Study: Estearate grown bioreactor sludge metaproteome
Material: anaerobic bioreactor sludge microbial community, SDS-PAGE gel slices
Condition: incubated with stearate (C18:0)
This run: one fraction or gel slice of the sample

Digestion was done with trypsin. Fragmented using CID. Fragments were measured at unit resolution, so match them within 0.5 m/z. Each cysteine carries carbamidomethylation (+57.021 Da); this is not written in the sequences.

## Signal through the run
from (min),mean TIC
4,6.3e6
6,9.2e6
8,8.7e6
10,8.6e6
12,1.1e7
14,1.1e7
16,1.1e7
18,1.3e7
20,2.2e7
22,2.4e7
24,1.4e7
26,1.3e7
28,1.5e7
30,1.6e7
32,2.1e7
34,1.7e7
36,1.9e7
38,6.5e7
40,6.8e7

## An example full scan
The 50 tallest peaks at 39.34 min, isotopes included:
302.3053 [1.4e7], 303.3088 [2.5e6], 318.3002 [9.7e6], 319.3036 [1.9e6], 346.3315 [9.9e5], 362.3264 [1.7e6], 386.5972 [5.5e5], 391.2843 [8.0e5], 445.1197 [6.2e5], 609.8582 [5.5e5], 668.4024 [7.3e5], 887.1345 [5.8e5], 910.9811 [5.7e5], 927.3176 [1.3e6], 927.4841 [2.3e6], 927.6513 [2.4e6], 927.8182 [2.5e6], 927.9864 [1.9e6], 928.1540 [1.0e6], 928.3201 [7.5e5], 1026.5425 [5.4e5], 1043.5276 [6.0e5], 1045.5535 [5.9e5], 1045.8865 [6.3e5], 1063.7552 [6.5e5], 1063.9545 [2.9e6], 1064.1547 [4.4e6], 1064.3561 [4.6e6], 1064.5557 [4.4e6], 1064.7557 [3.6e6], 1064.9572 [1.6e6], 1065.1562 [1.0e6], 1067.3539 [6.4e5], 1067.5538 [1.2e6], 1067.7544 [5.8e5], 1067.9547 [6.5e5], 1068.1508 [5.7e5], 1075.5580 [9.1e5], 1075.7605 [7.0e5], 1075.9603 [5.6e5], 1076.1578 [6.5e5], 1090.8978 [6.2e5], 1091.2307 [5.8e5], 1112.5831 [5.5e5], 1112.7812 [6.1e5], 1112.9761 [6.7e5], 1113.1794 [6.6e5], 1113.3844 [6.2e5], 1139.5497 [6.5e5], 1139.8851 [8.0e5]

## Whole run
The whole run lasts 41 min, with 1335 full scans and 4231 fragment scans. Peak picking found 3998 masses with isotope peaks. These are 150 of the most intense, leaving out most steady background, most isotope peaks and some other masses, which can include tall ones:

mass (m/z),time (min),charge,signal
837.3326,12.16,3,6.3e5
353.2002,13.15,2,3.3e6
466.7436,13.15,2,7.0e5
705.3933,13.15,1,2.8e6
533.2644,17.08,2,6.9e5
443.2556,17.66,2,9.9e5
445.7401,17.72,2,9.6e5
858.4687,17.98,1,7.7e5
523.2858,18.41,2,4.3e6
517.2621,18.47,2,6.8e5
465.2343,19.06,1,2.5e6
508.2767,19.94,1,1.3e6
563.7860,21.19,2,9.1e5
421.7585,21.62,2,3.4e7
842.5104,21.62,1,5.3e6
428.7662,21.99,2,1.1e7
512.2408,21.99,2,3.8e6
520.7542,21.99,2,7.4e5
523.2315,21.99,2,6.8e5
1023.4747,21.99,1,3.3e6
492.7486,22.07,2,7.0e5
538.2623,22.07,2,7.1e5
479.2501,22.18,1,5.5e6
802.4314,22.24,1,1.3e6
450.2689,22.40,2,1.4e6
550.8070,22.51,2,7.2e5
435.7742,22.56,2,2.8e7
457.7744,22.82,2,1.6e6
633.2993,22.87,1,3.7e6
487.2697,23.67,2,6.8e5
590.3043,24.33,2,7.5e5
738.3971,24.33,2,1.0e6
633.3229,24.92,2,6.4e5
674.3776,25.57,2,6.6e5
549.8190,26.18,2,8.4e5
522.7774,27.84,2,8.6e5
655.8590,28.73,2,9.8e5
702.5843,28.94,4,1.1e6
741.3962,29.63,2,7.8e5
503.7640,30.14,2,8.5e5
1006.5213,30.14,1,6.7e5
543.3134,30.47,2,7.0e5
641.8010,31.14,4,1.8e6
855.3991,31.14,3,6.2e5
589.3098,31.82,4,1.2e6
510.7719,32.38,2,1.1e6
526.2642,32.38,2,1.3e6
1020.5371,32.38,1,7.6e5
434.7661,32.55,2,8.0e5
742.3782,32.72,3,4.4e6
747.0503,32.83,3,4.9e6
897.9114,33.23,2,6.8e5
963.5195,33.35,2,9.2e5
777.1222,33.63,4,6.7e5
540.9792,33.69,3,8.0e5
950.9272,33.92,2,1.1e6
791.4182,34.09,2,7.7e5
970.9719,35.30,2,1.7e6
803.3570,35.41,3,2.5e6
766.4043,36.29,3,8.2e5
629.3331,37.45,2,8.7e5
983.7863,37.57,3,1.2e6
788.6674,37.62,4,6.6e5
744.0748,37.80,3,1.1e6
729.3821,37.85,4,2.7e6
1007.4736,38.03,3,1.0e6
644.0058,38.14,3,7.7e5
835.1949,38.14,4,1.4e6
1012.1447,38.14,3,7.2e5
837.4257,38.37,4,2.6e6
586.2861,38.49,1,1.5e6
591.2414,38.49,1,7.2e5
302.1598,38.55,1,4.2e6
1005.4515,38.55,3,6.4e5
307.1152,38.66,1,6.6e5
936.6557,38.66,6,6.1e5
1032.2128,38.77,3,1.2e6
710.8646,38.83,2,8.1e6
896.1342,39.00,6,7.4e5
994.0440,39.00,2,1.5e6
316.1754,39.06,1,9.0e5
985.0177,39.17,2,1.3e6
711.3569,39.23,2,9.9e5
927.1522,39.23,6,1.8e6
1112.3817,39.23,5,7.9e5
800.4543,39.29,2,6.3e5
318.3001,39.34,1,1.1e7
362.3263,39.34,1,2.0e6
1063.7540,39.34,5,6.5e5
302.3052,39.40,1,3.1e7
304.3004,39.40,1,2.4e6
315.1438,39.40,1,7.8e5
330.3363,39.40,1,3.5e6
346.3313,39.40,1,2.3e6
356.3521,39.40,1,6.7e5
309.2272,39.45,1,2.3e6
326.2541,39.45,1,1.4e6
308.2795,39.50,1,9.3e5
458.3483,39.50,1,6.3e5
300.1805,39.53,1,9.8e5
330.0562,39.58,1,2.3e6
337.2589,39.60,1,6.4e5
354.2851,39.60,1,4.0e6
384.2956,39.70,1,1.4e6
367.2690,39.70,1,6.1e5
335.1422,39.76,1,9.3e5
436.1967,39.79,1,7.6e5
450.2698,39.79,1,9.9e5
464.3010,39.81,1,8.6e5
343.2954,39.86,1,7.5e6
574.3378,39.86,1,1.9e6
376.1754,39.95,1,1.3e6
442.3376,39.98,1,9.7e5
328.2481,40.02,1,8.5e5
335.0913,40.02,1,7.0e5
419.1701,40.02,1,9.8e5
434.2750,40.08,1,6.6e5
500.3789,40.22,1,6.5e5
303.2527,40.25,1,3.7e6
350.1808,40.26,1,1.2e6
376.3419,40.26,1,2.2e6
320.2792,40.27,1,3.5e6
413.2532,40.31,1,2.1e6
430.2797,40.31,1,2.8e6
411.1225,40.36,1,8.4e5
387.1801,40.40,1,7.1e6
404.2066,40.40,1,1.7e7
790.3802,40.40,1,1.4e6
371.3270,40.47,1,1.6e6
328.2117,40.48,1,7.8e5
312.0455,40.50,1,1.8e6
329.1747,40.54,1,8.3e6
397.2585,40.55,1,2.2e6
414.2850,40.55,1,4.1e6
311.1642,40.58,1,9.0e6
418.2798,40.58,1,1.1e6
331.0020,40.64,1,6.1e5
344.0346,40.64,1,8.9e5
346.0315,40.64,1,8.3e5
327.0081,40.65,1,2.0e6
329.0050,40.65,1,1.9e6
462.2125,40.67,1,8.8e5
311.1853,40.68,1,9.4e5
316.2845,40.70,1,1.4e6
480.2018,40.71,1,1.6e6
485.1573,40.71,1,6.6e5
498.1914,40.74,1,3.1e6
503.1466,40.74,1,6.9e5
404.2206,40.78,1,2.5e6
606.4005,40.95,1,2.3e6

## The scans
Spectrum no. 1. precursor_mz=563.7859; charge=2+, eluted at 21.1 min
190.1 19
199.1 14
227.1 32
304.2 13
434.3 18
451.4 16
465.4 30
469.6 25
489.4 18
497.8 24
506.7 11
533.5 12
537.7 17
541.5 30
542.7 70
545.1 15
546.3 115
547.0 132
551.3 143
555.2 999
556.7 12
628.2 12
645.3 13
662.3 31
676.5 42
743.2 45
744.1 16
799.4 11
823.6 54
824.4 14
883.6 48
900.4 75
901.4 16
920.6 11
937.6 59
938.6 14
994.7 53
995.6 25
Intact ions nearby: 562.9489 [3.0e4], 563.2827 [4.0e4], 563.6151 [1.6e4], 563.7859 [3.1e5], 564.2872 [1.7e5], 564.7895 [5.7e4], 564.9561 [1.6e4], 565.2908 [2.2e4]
Rank 1: IITHPNFNGN - 99%
Peaks accounted for: 227.1 (b_2) | 465.4 (b_4) | 555.2 (p-H2O++) | 662.3 (y_6) | 676.5 (b_6) | 823.6 (b_7) | 824.4 (b_7 isotope) | 883.6 (y_8-NH3) | 900.4 (y_8) | 901.4 (y_8 isotope) | 937.6 (b_8) | 938.6 (b_8 isotope) | 994.7 (b_9)

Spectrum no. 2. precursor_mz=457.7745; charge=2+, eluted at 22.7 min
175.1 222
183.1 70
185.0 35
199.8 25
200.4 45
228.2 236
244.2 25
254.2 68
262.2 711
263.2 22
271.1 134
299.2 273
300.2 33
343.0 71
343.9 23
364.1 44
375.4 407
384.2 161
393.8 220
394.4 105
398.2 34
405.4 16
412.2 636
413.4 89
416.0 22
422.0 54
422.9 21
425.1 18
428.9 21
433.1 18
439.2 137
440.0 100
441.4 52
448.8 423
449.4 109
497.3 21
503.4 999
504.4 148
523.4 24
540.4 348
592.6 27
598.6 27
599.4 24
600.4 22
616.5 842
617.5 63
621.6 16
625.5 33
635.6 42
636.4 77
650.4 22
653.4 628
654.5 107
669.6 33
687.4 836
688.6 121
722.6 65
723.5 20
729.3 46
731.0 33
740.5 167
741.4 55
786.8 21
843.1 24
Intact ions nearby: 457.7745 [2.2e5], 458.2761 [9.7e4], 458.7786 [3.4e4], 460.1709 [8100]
Rank 1: AGVAIQLSR - 99%
Peaks accounted for: 175.1 (y_1) | 228.2 (b_3) | 244.2 (y_2-H2O) | 262.2 (y_2) | 299.2 (b_4) | 375.4 (y_3) | 393.8 (y_7++) | 412.2 (b_5) | 413.4 (b_5 isotope) | 448.8 (p-H2O++) | 503.4 (y_4) | 504.4 (y_4 isotope) | 523.4 (b_6-NH3) | 540.4 (b_6) | 616.5 (y_5) | 617.5 (y_5 isotope) | 625.5 (a_7) | 636.4 (b_7-NH3) | 653.4 (b_7) | 654.5 (b_7 isotope) | 687.4 (y_6) | 688.6 (y_6 isotope) | 740.5 (b_8) | 741.4 (b_8 isotope)

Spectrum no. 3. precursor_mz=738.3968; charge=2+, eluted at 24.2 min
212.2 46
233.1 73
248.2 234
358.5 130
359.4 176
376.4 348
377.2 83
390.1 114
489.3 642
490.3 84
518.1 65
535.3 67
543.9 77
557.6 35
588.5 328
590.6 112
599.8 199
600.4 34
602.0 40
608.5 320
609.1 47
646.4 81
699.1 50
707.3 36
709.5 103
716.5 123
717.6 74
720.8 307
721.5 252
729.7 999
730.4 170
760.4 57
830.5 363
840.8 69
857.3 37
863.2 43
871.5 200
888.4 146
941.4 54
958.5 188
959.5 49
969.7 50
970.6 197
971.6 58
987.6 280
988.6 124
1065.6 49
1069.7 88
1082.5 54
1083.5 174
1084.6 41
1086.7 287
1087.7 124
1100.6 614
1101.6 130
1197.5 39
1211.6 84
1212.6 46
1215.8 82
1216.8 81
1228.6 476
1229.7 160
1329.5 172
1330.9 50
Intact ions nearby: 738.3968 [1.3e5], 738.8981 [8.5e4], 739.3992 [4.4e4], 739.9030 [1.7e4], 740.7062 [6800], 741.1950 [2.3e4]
Rank 1: FLEQQNQVLQTK - 99%
Peaks accounted for: 233.1 (a_2) | 248.2 (y_2) | 376.4 (y_3) | 377.2 (y_3 isotope) | 390.1 (b_3) | 489.3 (y_4) | 518.1 (b_4) | 543.9 (y_9++) | 588.5 (y_5) | 608.5 (y_10++) | 646.4 (b_5) | 716.5 (y_6) | 717.6 (y_6 isotope) | 729.7 (p-H2O++) | 760.4 (b_6) | 830.5 (y_7) | 888.4 (b_7) | 941.4 (y_8-NH3) | 958.5 (y_8) | 987.6 (b_8) | 988.6 (b_8 isotope) | 1082.5 (b_9-H2O) | 1083.5 (b_9-NH3) | 1084.6 (b_9-NH3 isotope) | 1086.7 (y_9) | 1087.7 (y_9 isotope) | 1100.6 (b_9) | 1101.6 (b_9 isotope) | 1211.6 (b_10-NH3) | 1212.6 (b_10-NH3 isotope) | 1215.8 (y_10) | 1228.6 (b_10) | 1229.7 (b_10 isotope) | 1329.5 (b_11)

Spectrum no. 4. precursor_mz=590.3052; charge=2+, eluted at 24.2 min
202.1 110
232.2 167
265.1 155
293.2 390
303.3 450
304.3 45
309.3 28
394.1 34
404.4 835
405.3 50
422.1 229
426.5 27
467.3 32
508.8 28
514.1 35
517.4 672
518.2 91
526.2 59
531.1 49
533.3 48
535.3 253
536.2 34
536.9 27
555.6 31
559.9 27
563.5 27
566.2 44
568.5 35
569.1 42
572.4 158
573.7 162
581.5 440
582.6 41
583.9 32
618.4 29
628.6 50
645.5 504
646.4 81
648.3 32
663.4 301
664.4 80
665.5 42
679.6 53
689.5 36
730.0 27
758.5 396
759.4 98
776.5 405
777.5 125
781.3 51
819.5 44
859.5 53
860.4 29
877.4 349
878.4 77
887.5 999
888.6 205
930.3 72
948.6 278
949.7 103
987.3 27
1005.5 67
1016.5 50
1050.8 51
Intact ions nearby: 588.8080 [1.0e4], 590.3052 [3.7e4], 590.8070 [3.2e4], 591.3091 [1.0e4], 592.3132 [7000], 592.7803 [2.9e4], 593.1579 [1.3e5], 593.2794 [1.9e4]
Rank 1: YEELQITAGR - 99%
Peaks accounted for: 232.2 (y_2) | 265.1 (a_2) | 293.2 (b_2) | 303.3 (y_3) | 394.1 (a_3) | 404.4 (y_4) | 405.3 (y_4 isotope) | 422.1 (b_3) | 517.4 (y_5) | 518.2 (y_5 isotope) | 535.3 (b_4) | 536.2 (b_4 isotope) | 581.5 (p-H2O++) | 645.5 (y_6) | 663.4 (b_5) | 664.4 (b_5 isotope) | 758.5 (y_7) | 776.5 (b_6) | 777.5 (b_6 isotope) | 859.5 (b_7-H2O) | 860.4 (b_7-H2O isotope) | 877.4 (b_7) | 878.4 (b_7 isotope) | 887.5 (y_8) | 888.6 (y_8 isotope) | 948.6 (b_8) | 949.7 (b_8 isotope) | 1005.5 (b_9) | 1016.5 (y_9)

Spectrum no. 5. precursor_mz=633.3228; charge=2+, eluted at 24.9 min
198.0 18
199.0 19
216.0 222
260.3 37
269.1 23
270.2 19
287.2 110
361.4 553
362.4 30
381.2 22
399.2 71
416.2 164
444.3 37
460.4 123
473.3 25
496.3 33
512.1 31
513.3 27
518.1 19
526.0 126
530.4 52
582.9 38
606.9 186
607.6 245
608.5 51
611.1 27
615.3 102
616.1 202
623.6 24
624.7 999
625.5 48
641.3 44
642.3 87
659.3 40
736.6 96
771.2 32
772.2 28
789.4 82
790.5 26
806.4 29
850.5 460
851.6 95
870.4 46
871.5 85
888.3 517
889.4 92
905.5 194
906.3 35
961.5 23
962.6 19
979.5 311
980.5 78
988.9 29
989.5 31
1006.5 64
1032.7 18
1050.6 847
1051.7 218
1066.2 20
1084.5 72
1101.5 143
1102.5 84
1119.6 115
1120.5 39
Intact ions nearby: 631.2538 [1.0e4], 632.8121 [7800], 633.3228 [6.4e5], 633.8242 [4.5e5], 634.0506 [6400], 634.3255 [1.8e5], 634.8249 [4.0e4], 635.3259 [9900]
Rank 1: TNAENEFVTIK - 99%
Peaks accounted for: 216.0 (b_2) | 260.3 (y_2) | 269.1 (b_3-H2O) | 287.2 (b_3) | 361.4 (y_3) | 362.4 (y_3 isotope) | 399.2 (b_4-NH3) | 416.2 (b_4) | 460.4 (y_4) | 526.0 (y_9++) | 530.4 (b_5) | 582.9 (y_10++) | 607.6 (y_5) | 608.5 (y_5 isotope) | 624.7 (p-H2O++) | 641.3 (b_6-H2O) | 642.3 (b_6-NH3) | 659.3 (b_6) | 736.6 (y_6) | 789.4 (b_7-NH3) | 790.5 (b_7-NH3 isotope) | 806.4 (b_7) | 850.5 (y_7) | 851.6 (y_7 isotope) | 905.5 (b_8) | 906.3 (b_8 isotope) | 961.5 (y_8-H2O) | 979.5 (y_8) | 980.5 (y_8 isotope) | 989.5 (b_9-NH3) | 1006.5 (b_9) | 1050.6 (y_9) | 1051.7 (y_9 isotope) | 1119.6 (b_10) | 1120.5 (b_10 isotope)

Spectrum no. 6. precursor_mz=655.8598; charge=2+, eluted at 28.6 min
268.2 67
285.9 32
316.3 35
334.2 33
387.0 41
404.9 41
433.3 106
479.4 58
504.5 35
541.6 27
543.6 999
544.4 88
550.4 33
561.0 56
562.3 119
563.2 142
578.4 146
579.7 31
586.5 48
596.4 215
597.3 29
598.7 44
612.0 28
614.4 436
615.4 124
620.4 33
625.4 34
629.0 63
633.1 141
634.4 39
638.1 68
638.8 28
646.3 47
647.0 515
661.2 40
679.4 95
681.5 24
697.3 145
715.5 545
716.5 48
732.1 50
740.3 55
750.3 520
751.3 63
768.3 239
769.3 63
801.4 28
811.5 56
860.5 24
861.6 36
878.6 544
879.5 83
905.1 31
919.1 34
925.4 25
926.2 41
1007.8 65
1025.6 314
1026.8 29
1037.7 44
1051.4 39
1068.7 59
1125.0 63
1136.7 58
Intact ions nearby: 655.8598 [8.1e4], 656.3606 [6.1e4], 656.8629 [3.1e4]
Rank 1: VSVFYTAPTAVR - 99%
Peaks accounted for: 268.2 (b_3-H2O) | 433.3 (b_4) | 543.6 (y_5) | 544.4 (y_5 isotope) | 563.2 (y_10++) | 578.4 (b_5-H2O) | 596.4 (b_5) | 597.3 (b_5 isotope) | 614.4 (y_6) | 615.4 (y_6 isotope) | 647.0 (p-H2O++) | 679.4 (b_6-H2O) | 697.3 (b_6) | 715.5 (y_7) | 716.5 (y_7 isotope) | 750.3 (b_7-H2O) | 751.3 (b_7-H2O isotope) | 768.3 (b_7) | 769.3 (b_7 isotope) | 860.5 (y_8-H2O) | 878.6 (y_8) | 879.5 (y_8 isotope) | 1025.6 (y_9) | 1026.8 (y_9 isotope) | 1037.7 (b_10) | 1136.7 (b_11)

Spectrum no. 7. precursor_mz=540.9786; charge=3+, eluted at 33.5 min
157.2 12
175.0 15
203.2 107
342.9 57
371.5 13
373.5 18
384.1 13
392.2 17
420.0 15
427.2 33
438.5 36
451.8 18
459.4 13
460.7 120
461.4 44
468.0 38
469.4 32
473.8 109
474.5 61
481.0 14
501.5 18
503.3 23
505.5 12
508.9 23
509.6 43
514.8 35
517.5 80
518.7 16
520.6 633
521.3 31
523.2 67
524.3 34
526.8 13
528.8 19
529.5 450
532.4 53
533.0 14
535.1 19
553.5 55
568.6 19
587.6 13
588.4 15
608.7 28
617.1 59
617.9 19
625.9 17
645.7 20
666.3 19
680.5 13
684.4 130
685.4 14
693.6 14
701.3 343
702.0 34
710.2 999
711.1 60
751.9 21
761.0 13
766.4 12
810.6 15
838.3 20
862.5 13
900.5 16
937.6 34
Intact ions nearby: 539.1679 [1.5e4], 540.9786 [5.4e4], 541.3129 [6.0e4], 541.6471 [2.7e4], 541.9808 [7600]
Rank 1: TTWQAIHVPTIVVR - 99%
Peaks accounted for: 203.2 (b_2) | 342.9 (y_6++) | 460.7 (y_8++ or b_8-H2O++) | 473.8 (y_12+++) | 617.1 (y_11++) | 684.4 (y_6) | 685.4 (y_6 isotope) | 701.3 (b_6 or y_12-H2O++) | 710.2 (y_12++) | 937.6 (b_8)

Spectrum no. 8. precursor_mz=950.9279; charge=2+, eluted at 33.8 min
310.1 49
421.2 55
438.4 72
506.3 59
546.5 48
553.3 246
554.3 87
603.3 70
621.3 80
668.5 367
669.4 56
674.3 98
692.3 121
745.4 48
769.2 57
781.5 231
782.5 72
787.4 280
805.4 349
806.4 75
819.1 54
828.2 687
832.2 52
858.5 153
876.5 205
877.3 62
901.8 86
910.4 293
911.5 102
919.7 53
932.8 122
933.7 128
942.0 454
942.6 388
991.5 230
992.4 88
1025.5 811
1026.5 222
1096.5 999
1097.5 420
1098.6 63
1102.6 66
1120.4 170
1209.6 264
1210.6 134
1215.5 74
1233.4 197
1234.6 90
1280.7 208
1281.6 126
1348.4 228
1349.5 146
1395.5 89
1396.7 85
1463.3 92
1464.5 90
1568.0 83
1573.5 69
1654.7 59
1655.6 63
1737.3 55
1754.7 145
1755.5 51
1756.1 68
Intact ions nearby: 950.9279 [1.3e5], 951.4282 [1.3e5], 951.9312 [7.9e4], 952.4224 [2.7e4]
Rank 1: VFSGDDALADEIDDQYK - 99%
Peaks accounted for: 421.2 (y_3-NH3) | 438.4 (y_3) | 506.3 (b_5) | 553.3 (y_4) | 554.3 (y_4 isotope) | 603.3 (b_6-H2O) | 621.3 (b_6) | 668.5 (y_5) | 669.4 (y_5 isotope) | 674.3 (b_7-H2O) | 692.3 (b_7) | 781.5 (y_6) | 782.5 (y_6 isotope) | 787.4 (b_8-H2O) | 805.4 (b_8) | 806.4 (b_8 isotope) | 819.1 (y_15-H2O++) | 828.2 (y_15++) | 858.5 (b_9-H2O) | 876.5 (b_9) | 877.3 (b_9 isotope) | 901.8 (y_16++) | 910.4 (y_7) | 911.5 (y_7 isotope) | 942.0 (p-H2O++) | 991.5 (b_10) | 992.4 (b_10 isotope) | 1025.5 (y_8) | 1026.5 (y_8 isotope) | 1096.5 (y_9) | 1097.5 (y_9 isotope) | 1102.6 (b_11-H2O) | 1120.4 (b_11) | 1209.6 (y_10) | 1210.6 (y_10 isotope) | 1215.5 (b_12-H2O) | 1280.7 (y_11) | 1281.6 (y_11 isotope) | 1395.5 (y_12) | 1396.7 (y_12 isotope) | 1654.7 (y_15) | 1655.6 (y_15 isotope) | 1754.7 (b_16)

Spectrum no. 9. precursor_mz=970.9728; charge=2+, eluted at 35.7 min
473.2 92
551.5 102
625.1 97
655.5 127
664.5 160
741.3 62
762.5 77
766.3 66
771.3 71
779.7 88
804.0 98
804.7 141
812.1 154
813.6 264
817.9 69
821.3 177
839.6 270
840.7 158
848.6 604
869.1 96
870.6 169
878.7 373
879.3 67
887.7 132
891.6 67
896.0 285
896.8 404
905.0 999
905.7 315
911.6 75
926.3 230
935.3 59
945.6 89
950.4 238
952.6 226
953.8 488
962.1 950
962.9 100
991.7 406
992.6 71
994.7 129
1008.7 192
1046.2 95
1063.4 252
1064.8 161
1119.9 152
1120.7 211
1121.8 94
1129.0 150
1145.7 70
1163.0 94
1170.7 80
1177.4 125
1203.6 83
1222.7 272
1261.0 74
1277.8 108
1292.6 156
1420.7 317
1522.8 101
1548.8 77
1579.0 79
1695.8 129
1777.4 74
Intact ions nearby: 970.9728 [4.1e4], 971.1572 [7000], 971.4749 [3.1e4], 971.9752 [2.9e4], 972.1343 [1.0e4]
Rank 1: LGEHNIDVLEGNEQFIN - 99%
Peaks accounted for: 551.5 (b_5) | 664.5 (b_6) | 762.5 (b_7-NH3) | 821.3 (y_7) | 848.6 (b_15++) | 878.7 (b_8) | 905.0 (b_16++) | 950.4 (y_8) | 962.1 (p-H2O++) | 991.7 (b_9) | 992.6 (b_9 isotope) | 1063.4 (y_9) | 1120.7 (b_10) | 1121.8 (b_10 isotope) | 1145.7 (y_10-NH3) | 1277.8 (y_11) | 1420.7 (b_13) | 1548.8 (b_14) | 1695.8 (b_15)

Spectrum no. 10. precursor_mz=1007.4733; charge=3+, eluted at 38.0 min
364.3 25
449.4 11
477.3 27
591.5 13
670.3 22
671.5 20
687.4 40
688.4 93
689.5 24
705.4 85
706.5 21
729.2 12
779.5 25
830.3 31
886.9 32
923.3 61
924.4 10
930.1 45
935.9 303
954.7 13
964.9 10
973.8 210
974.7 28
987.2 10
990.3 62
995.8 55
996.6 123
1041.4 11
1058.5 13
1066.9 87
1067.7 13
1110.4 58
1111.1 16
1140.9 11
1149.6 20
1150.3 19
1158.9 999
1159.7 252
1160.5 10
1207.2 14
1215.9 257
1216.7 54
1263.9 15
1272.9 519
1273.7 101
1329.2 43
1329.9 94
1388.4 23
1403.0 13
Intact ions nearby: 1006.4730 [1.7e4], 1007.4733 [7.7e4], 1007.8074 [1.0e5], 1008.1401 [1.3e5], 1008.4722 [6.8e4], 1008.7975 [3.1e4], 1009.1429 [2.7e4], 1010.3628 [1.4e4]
Rank 1: TDFINNPSWTWTTTEQDIGSHTIEAR - 99%
Peaks accounted for: 364.3 (b_3) | 477.3 (b_4) | 687.4 (b_6-H2O) | 688.4 (b_6-NH3) | 689.5 (b_6-NH3 isotope) | 705.4 (b_6) | 706.5 (b_6 isotope) | 779.5 (y_14++) | 830.3 (y_15++) | 923.3 (y_16++) | 935.9 (y_24+++) | 973.8 (y_17++ or y_25+++) | 1066.9 (y_18++ or b_18-H2O++) | 1110.4 (y_19++) | 1158.9 (y_20++) | 1215.9 (y_21++) | 1272.9 (y_22++) | 1329.2 (y_23++) | 1388.4 (b_24++)

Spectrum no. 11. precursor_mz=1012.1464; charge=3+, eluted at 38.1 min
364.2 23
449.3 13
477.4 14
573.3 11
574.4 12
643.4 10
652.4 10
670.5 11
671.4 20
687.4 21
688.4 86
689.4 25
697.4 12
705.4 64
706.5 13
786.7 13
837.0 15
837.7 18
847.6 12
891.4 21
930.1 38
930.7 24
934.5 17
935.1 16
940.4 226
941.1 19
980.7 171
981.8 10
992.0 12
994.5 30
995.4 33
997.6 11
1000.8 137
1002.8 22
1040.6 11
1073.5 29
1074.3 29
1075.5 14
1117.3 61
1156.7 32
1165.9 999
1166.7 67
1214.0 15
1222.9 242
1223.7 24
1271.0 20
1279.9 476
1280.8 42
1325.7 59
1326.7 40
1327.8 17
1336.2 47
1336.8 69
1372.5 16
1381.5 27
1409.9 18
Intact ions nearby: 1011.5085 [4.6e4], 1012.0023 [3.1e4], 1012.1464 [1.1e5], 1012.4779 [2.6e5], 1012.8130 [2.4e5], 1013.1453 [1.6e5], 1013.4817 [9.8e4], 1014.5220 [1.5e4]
Rank 1: TDFINNPSWTWTTTEQDIGSHSIEVR - 99%
Peaks accounted for: 364.2 (b_3) | 687.4 (b_6-H2O) | 688.4 (b_6-NH3) | 689.4 (b_6-NH3 isotope) | 705.4 (b_6) | 706.5 (b_6 isotope) | 891.4 (y_23+++) | 930.1 (y_16++) | 940.4 (y_24+++) | 980.7 (y_17++) | 1073.5 (y_18++) | 1117.3 (y_19++) | 1156.7 (y_20-H2O++) | 1165.9 (y_20++) | 1222.9 (y_21++) | 1279.9 (y_22++) | 1336.2 (y_23++)

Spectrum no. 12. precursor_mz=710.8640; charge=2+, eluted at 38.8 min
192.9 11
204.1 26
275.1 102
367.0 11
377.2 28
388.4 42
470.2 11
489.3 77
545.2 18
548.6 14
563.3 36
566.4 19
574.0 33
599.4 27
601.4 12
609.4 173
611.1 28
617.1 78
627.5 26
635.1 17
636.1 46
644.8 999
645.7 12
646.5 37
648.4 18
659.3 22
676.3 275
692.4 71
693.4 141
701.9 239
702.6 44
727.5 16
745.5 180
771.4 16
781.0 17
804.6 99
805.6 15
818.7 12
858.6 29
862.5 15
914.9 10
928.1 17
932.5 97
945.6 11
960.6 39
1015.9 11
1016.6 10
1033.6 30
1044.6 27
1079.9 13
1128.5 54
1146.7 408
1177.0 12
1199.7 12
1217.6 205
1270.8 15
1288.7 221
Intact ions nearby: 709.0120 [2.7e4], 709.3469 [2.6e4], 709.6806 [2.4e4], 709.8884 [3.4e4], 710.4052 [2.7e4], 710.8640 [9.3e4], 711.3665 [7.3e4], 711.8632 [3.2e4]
Rank 1: YVNWIQQTIAAN - 99%
Peaks accounted for: 204.1 (y_2) | 275.1 (y_3) | 377.2 (b_3) | 388.4 (y_4) | 489.3 (y_5) | 563.3 (b_4) | 599.4 (y_6-H2O) | 659.3 (b_5-NH3) | 676.3 (b_5) | 701.9 (p-H2O++) | 745.5 (y_7) | 804.6 (b_6) | 805.6 (b_6 isotope) | 858.6 (y_8) | 932.5 (b_7) | 1033.6 (b_8) | 1044.6 (y_9) | 1128.5 (b_9-H2O) | 1146.7 (b_9) | 1217.6 (b_10) | 1288.7 (b_11)

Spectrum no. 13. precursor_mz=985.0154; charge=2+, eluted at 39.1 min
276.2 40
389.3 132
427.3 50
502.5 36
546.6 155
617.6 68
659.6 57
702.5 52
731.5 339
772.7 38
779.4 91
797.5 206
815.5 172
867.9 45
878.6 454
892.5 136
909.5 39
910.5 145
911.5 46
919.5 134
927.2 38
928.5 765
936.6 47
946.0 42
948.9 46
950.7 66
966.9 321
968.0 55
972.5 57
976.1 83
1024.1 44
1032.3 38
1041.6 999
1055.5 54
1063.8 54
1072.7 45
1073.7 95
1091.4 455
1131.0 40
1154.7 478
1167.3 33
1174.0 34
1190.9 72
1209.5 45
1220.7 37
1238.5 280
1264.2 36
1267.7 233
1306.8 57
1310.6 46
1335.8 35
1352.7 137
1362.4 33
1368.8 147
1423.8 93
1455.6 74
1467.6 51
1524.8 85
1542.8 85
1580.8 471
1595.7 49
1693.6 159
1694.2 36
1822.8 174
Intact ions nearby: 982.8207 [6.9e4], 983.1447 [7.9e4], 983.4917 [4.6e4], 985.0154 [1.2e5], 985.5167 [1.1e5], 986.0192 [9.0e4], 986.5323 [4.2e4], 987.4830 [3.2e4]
Rank 1: GAQAVSSTLLYFNDIIEK - 99%
Peaks accounted for: 276.2 (y_2) | 389.3 (y_3) | 427.3 (b_5) | 502.5 (y_4) | 617.6 (y_5) | 702.5 (b_8) | 731.5 (y_6) | 797.5 (b_9-H2O) | 815.5 (b_9) | 878.6 (y_7) | 910.5 (b_10-H2O) | 928.5 (b_10) | 976.1 (p-H2O++) | 1041.6 (y_8) | 1073.7 (b_11-H2O) | 1091.4 (b_11) | 1154.7 (y_9) | 1220.7 (b_12-H2O) | 1238.5 (b_12) | 1267.7 (y_10) | 1335.8 (b_13-NH3) | 1352.7 (b_13) | 1368.8 (y_11) | 1455.6 (y_12) | 1467.6 (b_14) | 1524.8 (y_13-H2O) | 1542.8 (y_13) | 1580.8 (b_15) | 1822.8 (b_17)

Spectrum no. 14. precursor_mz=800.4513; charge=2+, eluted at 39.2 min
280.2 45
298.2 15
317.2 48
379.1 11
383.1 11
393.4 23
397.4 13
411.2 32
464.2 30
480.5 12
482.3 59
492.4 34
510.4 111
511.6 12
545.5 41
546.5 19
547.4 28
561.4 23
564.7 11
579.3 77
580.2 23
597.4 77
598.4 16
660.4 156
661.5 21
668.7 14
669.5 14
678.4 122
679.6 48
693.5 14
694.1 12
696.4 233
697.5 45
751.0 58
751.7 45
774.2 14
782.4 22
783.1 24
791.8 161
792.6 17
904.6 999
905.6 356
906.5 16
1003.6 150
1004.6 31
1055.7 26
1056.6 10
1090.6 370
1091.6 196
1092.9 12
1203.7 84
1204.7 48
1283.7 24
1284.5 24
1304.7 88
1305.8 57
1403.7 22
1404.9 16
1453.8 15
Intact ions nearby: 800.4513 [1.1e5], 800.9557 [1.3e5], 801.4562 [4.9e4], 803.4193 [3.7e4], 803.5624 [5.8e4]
Rank 1: VPVTLSVPFDLDGLK - 99%
Peaks accounted for: 317.2 (y_3) | 482.3 (a_5) | 492.4 (b_5-H2O) | 510.4 (b_5) | 511.6 (b_5 isotope) | 545.5 (y_5) | 546.5 (y_5 isotope) | 579.3 (b_6-H2O) | 580.2 (b_6-H2O isotope) | 597.4 (b_6) | 598.4 (b_6 isotope) | 660.4 (y_6) | 661.5 (y_6 isotope) | 678.4 (b_7-H2O) | 679.6 (b_7-H2O isotope) | 696.4 (b_7) | 697.5 (b_7 isotope) | 751.0 (y_14++) | 791.8 (p-H2O++) | 904.6 (y_8) | 905.6 (y_8 isotope) | 1003.6 (y_9) | 1004.6 (y_9 isotope) | 1055.7 (b_10) | 1056.6 (b_10 isotope) | 1090.6 (y_10) | 1091.6 (y_10 isotope) | 1203.7 (y_11) | 1204.7 (y_11 isotope) | 1283.7 (b_12) | 1304.7 (y_12) | 1305.8 (y_12 isotope) | 1403.7 (y_13) | 1404.9 (y_13 isotope)

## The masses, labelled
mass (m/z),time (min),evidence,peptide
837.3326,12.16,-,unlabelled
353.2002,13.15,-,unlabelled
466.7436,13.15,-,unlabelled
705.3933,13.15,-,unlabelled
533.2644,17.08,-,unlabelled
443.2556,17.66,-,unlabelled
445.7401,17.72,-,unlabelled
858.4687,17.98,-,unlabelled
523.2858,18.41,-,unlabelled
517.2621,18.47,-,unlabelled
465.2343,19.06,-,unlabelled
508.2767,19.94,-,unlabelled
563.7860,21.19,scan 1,IITHPNFNGN
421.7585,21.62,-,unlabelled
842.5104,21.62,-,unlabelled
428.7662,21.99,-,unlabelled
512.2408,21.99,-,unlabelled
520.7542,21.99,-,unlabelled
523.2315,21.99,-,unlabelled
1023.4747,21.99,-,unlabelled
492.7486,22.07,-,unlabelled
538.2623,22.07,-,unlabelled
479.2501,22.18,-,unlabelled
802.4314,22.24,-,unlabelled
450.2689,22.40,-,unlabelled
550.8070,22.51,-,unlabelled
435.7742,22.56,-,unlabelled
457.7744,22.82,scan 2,AGVAIQLSR
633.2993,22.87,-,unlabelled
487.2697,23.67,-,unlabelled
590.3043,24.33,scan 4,YEELQITAGR
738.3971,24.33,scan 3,FLEQQNQVLQTK
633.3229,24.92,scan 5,TNAENEFVTIK
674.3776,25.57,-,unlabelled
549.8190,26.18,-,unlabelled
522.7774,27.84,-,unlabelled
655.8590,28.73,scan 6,VSVFYTAPTAVR
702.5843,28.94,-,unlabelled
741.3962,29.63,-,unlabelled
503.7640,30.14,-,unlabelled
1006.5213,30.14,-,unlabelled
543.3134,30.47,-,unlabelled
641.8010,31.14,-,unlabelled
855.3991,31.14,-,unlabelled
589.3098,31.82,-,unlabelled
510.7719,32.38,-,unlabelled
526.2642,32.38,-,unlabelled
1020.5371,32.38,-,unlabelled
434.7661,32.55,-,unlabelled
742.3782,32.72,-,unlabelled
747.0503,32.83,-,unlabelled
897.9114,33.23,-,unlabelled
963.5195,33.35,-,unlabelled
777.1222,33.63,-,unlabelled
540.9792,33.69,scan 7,TTWQAIHVPTIVVR
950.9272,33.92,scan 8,VFSGDDALADEIDDQYK
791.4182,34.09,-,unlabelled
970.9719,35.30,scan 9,LGEHNIDVLEGNEQFIN
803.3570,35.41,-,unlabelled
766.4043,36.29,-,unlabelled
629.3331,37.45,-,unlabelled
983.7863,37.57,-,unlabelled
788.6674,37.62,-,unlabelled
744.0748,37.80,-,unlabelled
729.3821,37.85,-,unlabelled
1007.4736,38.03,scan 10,TDFINNPSWTWTTTEQDIGSHTIEAR
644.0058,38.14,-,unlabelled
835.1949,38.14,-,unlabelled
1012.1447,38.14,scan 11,TDFINNPSWTWTTTEQDIGSHSIEVR
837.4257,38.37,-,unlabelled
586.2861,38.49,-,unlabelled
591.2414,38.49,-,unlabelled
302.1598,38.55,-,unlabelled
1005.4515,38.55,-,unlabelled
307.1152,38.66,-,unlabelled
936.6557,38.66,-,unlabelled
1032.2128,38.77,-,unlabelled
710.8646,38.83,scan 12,YVNWIQQTIAAN
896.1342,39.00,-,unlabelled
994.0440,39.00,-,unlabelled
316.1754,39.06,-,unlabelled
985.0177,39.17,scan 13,GAQAVSSTLLYFNDIIEK
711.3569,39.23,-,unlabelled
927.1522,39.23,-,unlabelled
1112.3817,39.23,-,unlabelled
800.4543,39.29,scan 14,VPVTLSVPFDLDGLK
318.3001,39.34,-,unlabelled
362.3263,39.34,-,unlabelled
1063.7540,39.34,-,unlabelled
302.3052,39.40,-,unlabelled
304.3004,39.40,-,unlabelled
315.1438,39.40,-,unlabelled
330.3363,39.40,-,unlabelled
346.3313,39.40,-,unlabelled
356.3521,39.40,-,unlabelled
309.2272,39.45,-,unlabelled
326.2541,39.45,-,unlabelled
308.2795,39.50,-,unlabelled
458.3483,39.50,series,"probably an ethoxylated polymer, one of a series 44.026 Da apart in neutral mass"
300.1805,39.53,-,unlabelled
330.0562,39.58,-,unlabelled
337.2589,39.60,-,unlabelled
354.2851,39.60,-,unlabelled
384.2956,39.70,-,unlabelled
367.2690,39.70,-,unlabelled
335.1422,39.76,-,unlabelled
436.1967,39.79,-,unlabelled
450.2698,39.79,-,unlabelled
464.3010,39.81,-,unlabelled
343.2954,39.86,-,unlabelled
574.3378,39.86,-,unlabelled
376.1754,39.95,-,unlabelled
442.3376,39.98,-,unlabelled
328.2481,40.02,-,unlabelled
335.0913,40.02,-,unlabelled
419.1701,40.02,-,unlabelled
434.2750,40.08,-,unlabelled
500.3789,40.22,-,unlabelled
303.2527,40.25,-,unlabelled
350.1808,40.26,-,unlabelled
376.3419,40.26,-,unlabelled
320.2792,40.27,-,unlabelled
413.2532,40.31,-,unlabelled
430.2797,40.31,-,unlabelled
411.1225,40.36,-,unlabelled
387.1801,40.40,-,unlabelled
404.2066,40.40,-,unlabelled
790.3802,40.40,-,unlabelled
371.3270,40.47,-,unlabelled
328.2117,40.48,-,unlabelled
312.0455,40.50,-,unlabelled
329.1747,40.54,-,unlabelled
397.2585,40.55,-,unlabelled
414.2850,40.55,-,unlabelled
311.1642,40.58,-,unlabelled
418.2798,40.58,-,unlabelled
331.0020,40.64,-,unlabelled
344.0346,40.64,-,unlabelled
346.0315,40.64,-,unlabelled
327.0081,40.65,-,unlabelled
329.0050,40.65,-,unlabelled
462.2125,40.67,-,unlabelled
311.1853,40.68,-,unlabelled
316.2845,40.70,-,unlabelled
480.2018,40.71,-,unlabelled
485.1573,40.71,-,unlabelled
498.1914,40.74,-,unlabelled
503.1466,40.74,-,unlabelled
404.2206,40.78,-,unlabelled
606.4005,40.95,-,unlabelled